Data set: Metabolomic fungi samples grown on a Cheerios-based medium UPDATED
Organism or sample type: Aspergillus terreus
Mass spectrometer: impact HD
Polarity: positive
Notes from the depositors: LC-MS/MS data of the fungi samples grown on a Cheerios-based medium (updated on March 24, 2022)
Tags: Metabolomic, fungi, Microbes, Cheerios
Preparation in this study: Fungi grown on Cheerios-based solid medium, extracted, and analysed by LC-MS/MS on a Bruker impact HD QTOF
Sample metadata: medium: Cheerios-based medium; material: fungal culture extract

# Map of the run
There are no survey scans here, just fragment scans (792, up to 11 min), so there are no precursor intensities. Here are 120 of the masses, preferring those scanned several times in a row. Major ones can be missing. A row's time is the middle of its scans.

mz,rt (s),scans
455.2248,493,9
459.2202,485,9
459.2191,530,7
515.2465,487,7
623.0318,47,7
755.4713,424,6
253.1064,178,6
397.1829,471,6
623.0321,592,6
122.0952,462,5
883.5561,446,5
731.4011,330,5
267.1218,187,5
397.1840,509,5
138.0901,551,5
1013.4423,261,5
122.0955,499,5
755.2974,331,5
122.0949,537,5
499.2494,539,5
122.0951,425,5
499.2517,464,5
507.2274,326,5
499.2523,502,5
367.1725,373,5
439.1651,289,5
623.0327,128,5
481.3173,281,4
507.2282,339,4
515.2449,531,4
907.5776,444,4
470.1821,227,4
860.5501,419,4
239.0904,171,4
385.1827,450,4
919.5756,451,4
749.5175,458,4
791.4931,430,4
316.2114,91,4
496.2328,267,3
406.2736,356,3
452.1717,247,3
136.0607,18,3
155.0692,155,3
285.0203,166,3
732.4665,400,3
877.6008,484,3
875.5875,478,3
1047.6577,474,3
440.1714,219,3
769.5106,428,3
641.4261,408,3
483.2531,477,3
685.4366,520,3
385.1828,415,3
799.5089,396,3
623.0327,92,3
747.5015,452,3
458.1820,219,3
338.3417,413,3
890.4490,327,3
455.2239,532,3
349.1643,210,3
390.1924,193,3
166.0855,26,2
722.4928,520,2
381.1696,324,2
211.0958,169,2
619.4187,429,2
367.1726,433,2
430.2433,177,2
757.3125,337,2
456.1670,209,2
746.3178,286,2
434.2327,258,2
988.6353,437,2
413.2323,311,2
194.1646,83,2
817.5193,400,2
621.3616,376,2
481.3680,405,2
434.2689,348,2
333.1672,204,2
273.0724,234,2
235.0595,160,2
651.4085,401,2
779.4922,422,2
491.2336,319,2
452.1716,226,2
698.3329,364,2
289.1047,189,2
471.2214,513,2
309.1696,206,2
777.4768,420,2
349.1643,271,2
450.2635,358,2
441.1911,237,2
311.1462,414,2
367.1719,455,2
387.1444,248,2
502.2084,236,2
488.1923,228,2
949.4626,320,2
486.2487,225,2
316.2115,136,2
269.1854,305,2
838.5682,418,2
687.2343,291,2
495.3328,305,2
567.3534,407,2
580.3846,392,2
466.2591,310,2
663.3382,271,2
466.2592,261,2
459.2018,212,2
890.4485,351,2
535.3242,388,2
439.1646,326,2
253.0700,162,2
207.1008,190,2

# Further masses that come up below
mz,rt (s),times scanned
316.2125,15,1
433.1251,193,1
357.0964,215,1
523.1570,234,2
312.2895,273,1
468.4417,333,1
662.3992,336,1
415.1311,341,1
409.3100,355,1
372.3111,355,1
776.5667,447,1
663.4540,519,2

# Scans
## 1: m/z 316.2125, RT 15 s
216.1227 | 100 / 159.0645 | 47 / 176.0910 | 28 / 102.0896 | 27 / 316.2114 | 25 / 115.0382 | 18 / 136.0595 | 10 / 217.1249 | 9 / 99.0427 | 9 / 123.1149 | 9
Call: Tentatively COC(=O)CCC(=O)OCCN1C(C)(C)CC(O)CC1(C)C or a related isomer (C16H29NO5, [M+H]+).
Ranked candidates for C16H29NO5 [M+H]+: 0.37 COC(=O)CCC(=O)OCCN1C(C)(C)CC(O)CC1(C)C | 0.06 C=C(CC(=O)OC)OOCCN1C(C)(C)CC(O)CC1(C)C | 0.03 COC(=O)CCC(=O)OCCN1C(C)(C)CCC(O)C1(C)C | 0.54 not listed
Peak assignments: 99.0427: C5H7O2+ | 115.0382: C5H7O3+ | 136.0595: C4H10NO4+ | 159.0645: C7H11O4+ | 176.0910: C7H14NO4+ | 216.1227: C10H18NO4+ | 316.2114: C16H30NO5+ (precursor)

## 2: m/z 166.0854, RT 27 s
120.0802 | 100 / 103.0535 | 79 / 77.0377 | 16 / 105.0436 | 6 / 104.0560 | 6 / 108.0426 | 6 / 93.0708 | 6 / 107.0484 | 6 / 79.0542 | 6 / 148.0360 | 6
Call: Level 3: C9H11NO2 | [M+H]+ | Phenylalanine or isomer | NC(Cc1ccccc1)C(=O)O.
Peak assignments: 77.0377: C6H5+ | 79.0542: C6H7+ | 103.0535: C8H7+ | 107.0484: C7H7O+ | 120.0802: C8H10N+

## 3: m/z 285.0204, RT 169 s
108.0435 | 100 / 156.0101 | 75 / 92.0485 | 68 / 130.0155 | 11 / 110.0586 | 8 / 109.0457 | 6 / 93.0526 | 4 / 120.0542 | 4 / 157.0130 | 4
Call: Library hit: Sulfachloropyridazine; C10H9ClN4O2S; [M+H]+; Nc1ccc(S(=O)(=O)Nc2ccc(Cl)nn2)cc1. Class: Benzenoids > Benzene and substituted derivatives.
Peak assignments: 92.0485: C6H6N+ (*c1ccc(N)cc1) | 108.0435: C6H6NO+ | 110.0586: C6H8NO+ | 120.0542: C6H6N3+ | 130.0155: C4H5ClN3+ (*Nc1ccc(Cl)nn1) | 156.0101: C6H6NO2S+ (*S(=O)(=O)c1ccc(N)cc1)

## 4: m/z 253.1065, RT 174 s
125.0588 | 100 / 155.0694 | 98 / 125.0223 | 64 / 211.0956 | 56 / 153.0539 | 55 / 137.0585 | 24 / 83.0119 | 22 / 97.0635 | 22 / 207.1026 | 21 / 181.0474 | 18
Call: Likely formula C13H16O5 ([M+H]+, ion C13H17O5+). Class: Pyrans.
Peak assignments: 83.0119: C4H3O2+ | 97.0635: C6H9O+ | 125.0223: C6H5O3+ | 125.0588: C7H9O2+ | 137.0585: C8H9O2+ | 153.0539: C8H9O3+ | 155.0694: C8H11O3+ | 181.0474: C9H9O4+ | 211.0956: C11H15O4+

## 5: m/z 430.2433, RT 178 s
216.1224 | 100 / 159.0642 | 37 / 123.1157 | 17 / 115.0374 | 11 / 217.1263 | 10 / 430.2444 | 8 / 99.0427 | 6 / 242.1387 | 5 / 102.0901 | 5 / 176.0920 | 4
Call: [M+H]+ of C21H35NO8, probably COC(=O)CCC(=O)OCCN1C(C)(C)CC(OC(=O)CCC(=O)OC)CC1(C)C.
Ranked candidates for C21H35NO8 [M+H]+: 0.78 COC(=O)CCC(=O)OCCN1C(C)(C)CC(OC(=O)CCC(=O)OC)CC1(C)C | 0.22 not listed
Peak assignments: 99.0427: C5H7O2+ | 102.0901: C5H12NO+ | 115.0374: C5H7O3+ (*C(=O)CCC(=O)OC) | 123.1157: C9H15+ | 159.0642: C7H11O4+ (*CCOC(=O)CCC(=O)OC) | 176.0920: C7H14NO4+ | 216.1224: C10H18NO4+ | 242.1387: C12H20NO4+ | 430.2444: C21H36NO8+ (precursor)

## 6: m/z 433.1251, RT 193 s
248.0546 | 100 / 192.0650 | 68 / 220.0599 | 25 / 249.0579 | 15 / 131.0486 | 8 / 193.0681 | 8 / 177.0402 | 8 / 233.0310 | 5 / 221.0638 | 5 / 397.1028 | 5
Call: Tentatively Trichodermamide A, COc1ccc2cc(NC(=O)C3=NOC4C(O)C=CC(O)C4(O)C3)c(=O)oc2c1OC or a related isomer (C20H20N2O9, [M+H]+).
Ranked candidates for C20H20N2O9 [M+H]+: 0.16 Trichodermamide A, COc1ccc2cc(NC(=O)C3=NOC4C(O)C=CC(O)C4(O)C3)c(=O)oc2c1OC | 0.13 COc1ccc2cc(OC(=O)C3=NOC4C(O)C=CC(O)C4(O)C3)c(=O)[nH]c2c1OC | 0.71 not listed
Peak assignments: 131.0486: C9H7O+ | 192.0650: C10H10NO3+ | 220.0599: C11H10NO4+ | 248.0546: C12H10NO5+ | 397.1028: C20H17N2O7+

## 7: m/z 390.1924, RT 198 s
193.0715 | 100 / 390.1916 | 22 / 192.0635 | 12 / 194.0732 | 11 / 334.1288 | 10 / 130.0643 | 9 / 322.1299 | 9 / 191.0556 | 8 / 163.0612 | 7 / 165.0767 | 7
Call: [M+H]+ of Roquefortine C (C22H23N5O2); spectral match. C=CC(C)(C)C12CC3C(O)=NC(=Cc4cnc[nH]4)C(=O)N3C1Nc1ccccc12 Could also be C=CC(C)(C)C12Cc3c(O)nc(Cc4c[nH]cn4)c(=O)n3C1Nc1ccccc12. (Organoheterocyclic compounds / Indoles and derivatives).
Peak assignments: 130.0643: C9H8N+ | 163.0612: C7H7N4O+ | 165.0767: C7H9N4O+ | 191.0556: C8H7N4O2+ | 192.0635: C8H8N4O2+• | 193.0715: C8H9N4O2+ | 322.1299: C17H16N5O2+ | 334.1288: C18H16N5O2+ | 390.1916: C22H24N5O2+ (precursor)

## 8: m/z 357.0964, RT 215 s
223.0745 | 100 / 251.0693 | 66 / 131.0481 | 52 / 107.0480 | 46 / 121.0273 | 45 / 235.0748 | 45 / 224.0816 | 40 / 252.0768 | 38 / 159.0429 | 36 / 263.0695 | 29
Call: [M+H]+ of Butyrolactone II (C19H16O7); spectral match. COC(=O)C1(Cc2ccc(O)cc2)OC(=O)C(O)=C1c1ccc(O)cc1 Ambiguous: COC(=O)C1(Cc2ccc(O)cc2)OC(=O)C(=O)C1c1ccc(O)cc1 fits too. Class: Lipids and lipid-like molecules > Fatty Acyls.
Peak assignments: 107.0480: C7H7O+ | 121.0273: C7H5O2+ | 131.0481: C9H7O+ | 159.0429: C10H7O2+ | 223.0745: C15H11O2+ | 224.0816: C15H12O2+• | 235.0748: C16H11O2+ | 251.0693: C16H11O3+ | 252.0768: C16H12O3+• | 263.0695: C17H11O3+

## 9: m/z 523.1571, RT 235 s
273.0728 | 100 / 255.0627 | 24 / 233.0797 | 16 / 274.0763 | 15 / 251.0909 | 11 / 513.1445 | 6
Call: [2M+Na]+ of C13H14O5, probably Citrinin, CC1=C2C(=COC(C)C2C)C(=O)C(C(=O)O)=C1O. Another ion of the same compound would help confirm this.
Peak assignments: 233.0797: C13H13O4+ | 251.0909: C13H15O5+

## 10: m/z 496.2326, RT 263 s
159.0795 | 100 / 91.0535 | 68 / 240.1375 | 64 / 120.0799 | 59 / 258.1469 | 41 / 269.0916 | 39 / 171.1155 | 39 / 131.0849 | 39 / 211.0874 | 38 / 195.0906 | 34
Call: C28H33NO7, [M+H]+: Cytochalasine or an isomer (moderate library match). O1C(=O)OC=CC(C)(O)C(=O)C(C)CC=CC2C3OC3(C)C(C)C3C(Cc4ccccc4)NC(=O)C123.
Peak assignments: 91.0535: C7H7+ | 120.0799: C8H10N+ | 131.0849: C10H11+ | 159.0795: C11H11O+ | 171.1155: C13H15+ | 240.1375: C16H18NO+ | 258.1469: C16H20NO2+

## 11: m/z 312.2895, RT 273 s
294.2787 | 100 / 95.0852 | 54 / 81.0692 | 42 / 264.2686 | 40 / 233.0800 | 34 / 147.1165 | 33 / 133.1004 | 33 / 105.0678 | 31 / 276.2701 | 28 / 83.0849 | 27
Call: Tentatively the lipid SPB 19:2;O2 (C19H37NO2, [M+H]+).
Peak assignments: 81.0692: C6H9+ | 83.0849: C6H11+ | 95.0852: C7H11+ | 133.1004: C10H13+ | 147.1165: C11H15+ | 264.2686: C18H34N+ | 294.2787: C19H36NO+

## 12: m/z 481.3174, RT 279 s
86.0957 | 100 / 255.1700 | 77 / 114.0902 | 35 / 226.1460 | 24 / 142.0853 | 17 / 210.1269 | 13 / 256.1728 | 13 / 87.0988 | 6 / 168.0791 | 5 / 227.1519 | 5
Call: Tentatively Terpeptin, CC(=O)NC(C(=O)N(C)C(C(=O)NC=Cc1c(CC=C(C)C)[nH]c2ccccc12)C(C)C)C(C)C or a related isomer (C28H40N4O3, [M+H]+).
Peak assignments: 86.0957: C5H12N+ | 114.0902: C6H12NO+ | 142.0853: C7H12NO2+ | 168.0791: C12H10N+ | 210.1269: C15H16N+ | 226.1460: C15H18N2+• | 255.1700: C13H23N2O3+

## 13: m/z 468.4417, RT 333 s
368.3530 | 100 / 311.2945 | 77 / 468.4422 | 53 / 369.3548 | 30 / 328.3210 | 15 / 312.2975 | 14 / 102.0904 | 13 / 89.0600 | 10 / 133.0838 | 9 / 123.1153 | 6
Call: Tentatively CCCCCCCCCCCCCCCCCC(=O)OCCN1C(C)(C)CC(O)CC1(C)C or a related isomer (C29H57NO3, [M+H]+). Class: Fatty Acyls.
Peak assignments: 102.0904: C5H12NO+ | 123.1153: C9H15+ | 311.2945: C20H39O2+ | 328.3210: C20H42NO2+ | 368.3530: C23H46NO2+ | 468.4422: C29H58NO3+ (precursor)

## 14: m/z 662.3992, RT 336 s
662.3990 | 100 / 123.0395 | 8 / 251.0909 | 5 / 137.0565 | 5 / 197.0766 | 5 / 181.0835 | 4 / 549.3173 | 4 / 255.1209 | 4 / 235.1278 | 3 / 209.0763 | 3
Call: [M+Na]+ of C33H57N3O9; best candidate, uncertain: Enniatin B, CC(C)C1OC(=O)C(C(C)C)N(C)C(=O)C(C(C)C)OC(=O)C(C(C)C)N(C)C(=O)C(C(C)C)OC(=O)C(C(C)C)N(C)C1=O. Class: Peptidomimetics. Another ion of the same compound would help confirm this.
Peak assignments: 123.0395: C2H7N2O4+ | 137.0565: C6H10NaO2+ | 181.0835: C8H14NaO3+ | 251.0909: C13H15O5+ | 662.3990: C33H57N3NaO9+ (precursor)

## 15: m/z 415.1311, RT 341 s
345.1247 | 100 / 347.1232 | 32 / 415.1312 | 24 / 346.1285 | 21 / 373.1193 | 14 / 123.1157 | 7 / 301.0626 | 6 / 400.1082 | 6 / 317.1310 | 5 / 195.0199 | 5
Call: Tentatively Rubrorotiorin, CCC(C)C=C(C)C=CC1=CC2=C(Cl)C(=O)C3(C)OC(=O)C(C(C)=O)=C3C2=CO1 or a related isomer (C23H23ClO5, [M+H]+).
Ranked candidates for C23H23ClO5 [M+H]+: 0.35 Rubrorotiorin, CCC(C)C=C(C)C=CC1=CC2=C(Cl)C(=O)C3(C)OC(=O)C(C(C)=O)=C3C2=CO1 | 0.16 CCC(C)C=C(C)C=CC1=CC2=C(Cl)C3=C(C(C)=O)C(=O)OC3(C)C(=O)C2=CO1 | 0.49 not listed
Peak assignments: 123.1157: C9H15+ | 195.0199: C10H8ClO2+ | 301.0626: C17H14ClO3+ | 317.1310: C19H22ClO2+ | 345.1247: C20H22ClO3+ | 373.1193: C21H22ClO4+ | 415.1312: C23H24ClO5+ (precursor)

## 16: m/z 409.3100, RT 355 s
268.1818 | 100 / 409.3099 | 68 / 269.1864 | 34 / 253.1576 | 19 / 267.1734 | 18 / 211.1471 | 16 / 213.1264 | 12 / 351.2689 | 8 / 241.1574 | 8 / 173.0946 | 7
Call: [M+H]+ of C28H40O2; best candidate, uncertain: 25-hydroxyergosta-4,6,8(14),22-tetraen-3-one, CC(C=CC(C)C(C)(C)O)C1CCC2=C3C=CC4=CC(=O)CCC4(C)C3CCC21C. Class: Steroids and steroid derivatives.
Ranked candidates for C28H40O2 [M+H]+: 0.57 25-hydroxyergosta-4,6,8(14),22-tetraen-3-one, CC(C=CC(C)C(C)(C)O)C1CCC2=C3C=CC4=CC(=O)CCC4(C)C3CCC21C | 0.43 not listed
Peak assignments: 173.0946: C12H13O+ | 211.1471: C16H19+ | 213.1264: C15H17O+ | 241.1574: C17H21O+ | 253.1576: C18H21O+ | 267.1734: C19H23O+ | 268.1818: C19H24O+• | 351.2689: C25H35O+ | 409.3099: C28H41O2+ (precursor)

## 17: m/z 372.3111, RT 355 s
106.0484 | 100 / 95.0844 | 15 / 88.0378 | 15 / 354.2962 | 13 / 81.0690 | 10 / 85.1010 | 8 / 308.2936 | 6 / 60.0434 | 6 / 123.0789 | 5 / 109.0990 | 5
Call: Neutral formula C21H41NO4 ([M+H]+); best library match Ser-C18:0, SMILES CCCCCCCCCCCCCCCCCC(=O)NC(CO)C(=O)O. Branching and double-bond position are not determined by this spectrum.
Peak assignments: 81.0690: C6H9+ | 85.1010: C6H13+ | 88.0378: C3H6NO2+ | 95.0844: C7H11+ | 106.0484: C3H8NO3+ | 308.2936: C20H38NO+ | 354.2962: C21H40NO3+

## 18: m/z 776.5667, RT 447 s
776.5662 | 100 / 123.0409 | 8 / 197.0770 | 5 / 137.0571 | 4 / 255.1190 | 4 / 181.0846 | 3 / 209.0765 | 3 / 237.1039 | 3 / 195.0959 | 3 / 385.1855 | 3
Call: Probably HexCer 37:3;O3, C43H79NO9, as [M+Na]+. Another ion of the same compound would help confirm this.
Peak assignments: 123.0409: C5H8NaO2+ | 137.0571: C6H10NaO2+ | 181.0846: C10H13O3+ | 197.0770: C8H14NaO4+ | 209.0765: C9H14NaO4+ | 255.1190: C11H20NaO5+ | 385.1855: C19H29O8+ | 776.5662: C43H79NNaO9+ (precursor)

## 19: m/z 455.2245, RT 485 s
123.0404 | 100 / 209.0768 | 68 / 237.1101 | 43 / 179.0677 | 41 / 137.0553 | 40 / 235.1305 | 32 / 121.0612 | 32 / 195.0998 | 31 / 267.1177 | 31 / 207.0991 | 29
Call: Likely formula C21H36O9 ([M+Na]+, ion C21H36NaO9+). This scan alone may not settle the call.
Peak assignments: 121.0612: C6H10NaO+ | 123.0404: C5H8NaO2+ | 179.0677: C8H12NaO3+ | 209.0768: C9H14NaO4+ | 267.1177: C12H20NaO5+

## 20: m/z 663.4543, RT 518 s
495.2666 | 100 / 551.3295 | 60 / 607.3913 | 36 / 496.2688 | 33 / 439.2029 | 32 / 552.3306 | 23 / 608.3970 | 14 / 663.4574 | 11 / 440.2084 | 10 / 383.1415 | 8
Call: C42H63O4P, seen as [M+H]+. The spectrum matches Tris(2,4-di-tert-butylphenyl)phosphate, CC(C)(C)c1ccc(OP(=O)(Oc2ccc(C(C)(C)C)cc2C(C)(C)C)Oc2ccc(C(C)(C)C)cc2C(C)(C)C)c(C(C)(C)C)c1 (MSI level 2). Belongs to Organic acids and derivatives / Organic phosphoric acids and derivatives.
Peak assignments: 383.1415: C22H24O4P+ | 439.2029: C26H32O4P+ | 495.2666: C30H40O4P+ | 551.3295: C34H48O4P+ | 607.3913: C38H56O4P+ | 663.4574: C42H64O4P+ (precursor)

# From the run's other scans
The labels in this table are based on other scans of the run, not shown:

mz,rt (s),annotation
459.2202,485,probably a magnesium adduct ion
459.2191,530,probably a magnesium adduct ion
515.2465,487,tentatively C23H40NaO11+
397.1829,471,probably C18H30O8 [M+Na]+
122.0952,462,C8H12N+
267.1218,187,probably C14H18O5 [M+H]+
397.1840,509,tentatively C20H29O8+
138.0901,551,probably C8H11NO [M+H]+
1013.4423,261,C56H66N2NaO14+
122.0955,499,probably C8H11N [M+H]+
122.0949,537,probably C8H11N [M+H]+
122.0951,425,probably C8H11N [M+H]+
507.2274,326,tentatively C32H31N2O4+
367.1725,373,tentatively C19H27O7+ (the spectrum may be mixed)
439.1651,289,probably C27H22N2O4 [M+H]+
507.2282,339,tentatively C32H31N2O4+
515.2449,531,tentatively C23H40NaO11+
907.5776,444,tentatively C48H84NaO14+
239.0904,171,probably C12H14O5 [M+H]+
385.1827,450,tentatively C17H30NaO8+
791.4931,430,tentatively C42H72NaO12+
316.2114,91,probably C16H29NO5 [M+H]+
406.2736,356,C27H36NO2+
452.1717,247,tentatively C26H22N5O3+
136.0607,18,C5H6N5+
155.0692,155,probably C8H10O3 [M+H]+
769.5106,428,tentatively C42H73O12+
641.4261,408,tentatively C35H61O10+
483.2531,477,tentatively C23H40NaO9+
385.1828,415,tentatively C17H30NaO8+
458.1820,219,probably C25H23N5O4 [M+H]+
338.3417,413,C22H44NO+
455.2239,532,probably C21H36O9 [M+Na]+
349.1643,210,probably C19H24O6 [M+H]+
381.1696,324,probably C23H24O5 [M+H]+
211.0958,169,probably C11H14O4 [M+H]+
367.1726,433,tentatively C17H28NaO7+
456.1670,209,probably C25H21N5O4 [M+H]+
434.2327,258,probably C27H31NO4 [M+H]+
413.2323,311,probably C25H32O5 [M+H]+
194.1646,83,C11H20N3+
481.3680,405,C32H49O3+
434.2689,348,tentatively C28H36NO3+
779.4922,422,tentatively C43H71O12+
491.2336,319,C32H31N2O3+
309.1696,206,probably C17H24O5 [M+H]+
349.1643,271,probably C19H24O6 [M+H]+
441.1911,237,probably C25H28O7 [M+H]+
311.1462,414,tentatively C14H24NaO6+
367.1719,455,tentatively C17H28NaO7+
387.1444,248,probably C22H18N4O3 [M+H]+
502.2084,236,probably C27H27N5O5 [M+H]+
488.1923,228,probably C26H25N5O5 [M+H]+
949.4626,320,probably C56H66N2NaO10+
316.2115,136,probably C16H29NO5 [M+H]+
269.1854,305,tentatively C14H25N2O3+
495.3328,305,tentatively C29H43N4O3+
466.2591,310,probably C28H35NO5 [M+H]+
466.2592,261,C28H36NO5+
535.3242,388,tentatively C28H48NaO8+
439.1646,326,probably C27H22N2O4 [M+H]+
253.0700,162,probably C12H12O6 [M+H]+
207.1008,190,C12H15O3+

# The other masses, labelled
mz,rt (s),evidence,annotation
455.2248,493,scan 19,probably C21H36O9 [M+Na]+
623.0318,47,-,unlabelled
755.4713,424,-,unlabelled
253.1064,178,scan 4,probably C13H16O5 [M+H]+
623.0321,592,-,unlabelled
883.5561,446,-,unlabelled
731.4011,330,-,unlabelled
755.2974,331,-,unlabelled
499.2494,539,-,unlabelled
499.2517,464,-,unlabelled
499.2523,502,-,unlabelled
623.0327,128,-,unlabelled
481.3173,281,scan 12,"tentatively Terpeptin or an isomer, C28H40N4O3 [M+H]+"
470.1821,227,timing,probably [M+H-H2O]+ of the molecule that gives 488.1923 (C26H25N5O5)
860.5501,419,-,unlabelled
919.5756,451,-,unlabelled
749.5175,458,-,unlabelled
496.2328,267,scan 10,"tentatively Cytochalasine or an isomer, C28H33NO7 [M+H]+"
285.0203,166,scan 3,"putatively Sulfachloropyridazine, C10H9ClN4O2S [M+H]+, often an added standard"
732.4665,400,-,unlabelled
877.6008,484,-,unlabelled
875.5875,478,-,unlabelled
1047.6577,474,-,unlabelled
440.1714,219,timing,probably [M+H-H2O]+ of the molecule that gives 458.1820 (C25H23N5O4)
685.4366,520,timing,"probably [M+Na]+ of the molecule that gives 663.4540 (putatively Tris(2,4-di-tert-butylphenyl)phosphate), usually a lab contaminant"
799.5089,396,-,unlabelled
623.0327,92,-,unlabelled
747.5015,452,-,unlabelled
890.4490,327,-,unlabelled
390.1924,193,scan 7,"putatively Roquefortine C or an isomer, C22H23N5O2 [M+H]+"
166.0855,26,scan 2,"tentatively Phenylalanine or an isomer, C9H11NO2 [M+H]+"
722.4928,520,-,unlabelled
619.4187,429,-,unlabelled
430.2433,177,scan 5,"likely COC(=O)CCC(=O)OCCN1C(C)(C)CC(OC(=O)CCC(=O)OC)CC1(C)C, C21H35NO8 [M+H]+, usually a lab contaminant"
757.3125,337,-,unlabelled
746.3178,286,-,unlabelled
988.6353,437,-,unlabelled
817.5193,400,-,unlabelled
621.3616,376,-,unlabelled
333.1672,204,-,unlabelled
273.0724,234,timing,probably [M+Na]+ of the molecule that gives 523.1570 (likely Citrinin)
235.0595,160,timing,probably [M+H-H2O]+ of the molecule that gives 253.0700 (C12H12O6)
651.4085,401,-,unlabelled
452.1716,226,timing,probably [M+H-2H2O]+ of the molecule that gives 488.1923 (C26H25N5O5)
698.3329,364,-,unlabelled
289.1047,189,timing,probably [M+Na]+ of the molecule that gives 267.1218 (C14H18O5)
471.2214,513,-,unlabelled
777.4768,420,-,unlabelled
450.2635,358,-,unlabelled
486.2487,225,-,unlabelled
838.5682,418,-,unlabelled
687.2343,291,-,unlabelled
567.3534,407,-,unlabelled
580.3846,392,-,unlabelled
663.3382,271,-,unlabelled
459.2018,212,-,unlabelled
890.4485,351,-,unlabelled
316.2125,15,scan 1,"tentatively COC(=O)CCC(=O)OCCN1C(C)(C)CC(O)CC1(C)C or an isomer, C16H29NO5 [M+H]+, usually a lab contaminant"
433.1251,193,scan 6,"tentatively Trichodermamide A or an isomer, C20H20N2O9 [M+H]+"
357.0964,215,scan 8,"putatively Butyrolactone II or an isomer, C19H16O7 [M+H]+"
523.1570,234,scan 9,"likely Citrinin, C13H14O5 [2M+Na]+"
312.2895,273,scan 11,"tentatively SPB 19:2;O2, C19H37NO2 [M+H]+"
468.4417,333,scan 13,"tentatively CCCCCCCCCCCCCCCCCC(=O)OCCN1C(C)(C)CC(O)CC1(C)C or an isomer, C29H57NO3 [M+H]+, usually a lab contaminant"
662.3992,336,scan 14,"tentatively Enniatin B, C33H57N3O9 [M+Na]+"
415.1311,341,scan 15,"tentatively Rubrorotiorin or an isomer, C23H23ClO5 [M+H]+"
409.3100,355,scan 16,"tentatively 25-hydroxyergosta-4,6,8(14),22-tetraen-3-one, C28H40O2 [M+H]+"
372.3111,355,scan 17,"putatively Ser-C18:0 or an isomer, C21H41NO4 [M+H]+"
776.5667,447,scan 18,"likely HexCer 37:3;O3, C43H79NO9 [M+Na]+"
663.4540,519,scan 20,"putatively Tris(2,4-di-tert-butylphenyl)phosphate, C42H63O4P [M+H]+, usually a lab contaminant"

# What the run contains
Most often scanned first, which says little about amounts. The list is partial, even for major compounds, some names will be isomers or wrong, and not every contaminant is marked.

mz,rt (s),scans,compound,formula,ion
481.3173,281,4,tentatively Terpeptin or an isomer,C28H40N4O3,[M+H]+
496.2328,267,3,tentatively Cytochalasine or an isomer,C28H33NO7,[M+H]+
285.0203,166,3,"putatively Sulfachloropyridazine, often an added standard",C10H9ClN4O2S,[M+H]+
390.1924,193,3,putatively Roquefortine C or an isomer,C22H23N5O2,[M+H]+
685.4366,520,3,"putatively Tris(2,4-di-tert-butylphenyl)phosphate, usually a lab contaminant",C42H63O4P,probably [M+Na]+
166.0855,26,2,tentatively Phenylalanine or an isomer,C9H11NO2,[M+H]+
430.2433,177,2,"likely COC(=O)CCC(=O)OCCN1C(C)(C)CC(OC(=O)CCC(=O)OC)CC1(C)C, usually a lab contaminant",C21H35NO8,[M+H]+
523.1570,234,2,likely Citrinin,C13H14O5,[2M+Na]+
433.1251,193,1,tentatively Trichodermamide A or an isomer,C20H20N2O9,[M+H]+
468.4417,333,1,"tentatively CCCCCCCCCCCCCCCCCC(=O)OCCN1C(C)(C)CC(O)CC1(C)C or an isomer, usually a lab contaminant",C29H57NO3,[M+H]+
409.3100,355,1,"tentatively 25-hydroxyergosta-4,6,8(14),22-tetraen-3-one",C28H40O2,[M+H]+
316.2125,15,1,"tentatively COC(=O)CCC(=O)OCCN1C(C)(C)CC(O)CC1(C)C or an isomer, usually a lab contaminant",C16H29NO5,[M+H]+
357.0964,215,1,putatively Butyrolactone II or an isomer,C19H16O7,[M+H]+
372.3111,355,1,putatively Ser-C18:0 or an isomer,C21H41NO4,[M+H]+
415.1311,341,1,tentatively Rubrorotiorin or an isomer,C23H23ClO5,[M+H]+
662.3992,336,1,tentatively Enniatin B,C33H57N3O9,[M+Na]+
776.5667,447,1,likely HexCer 37:3;O3,C43H79NO9,[M+Na]+
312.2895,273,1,tentatively SPB 19:2;O2,C19H37NO2,[M+H]+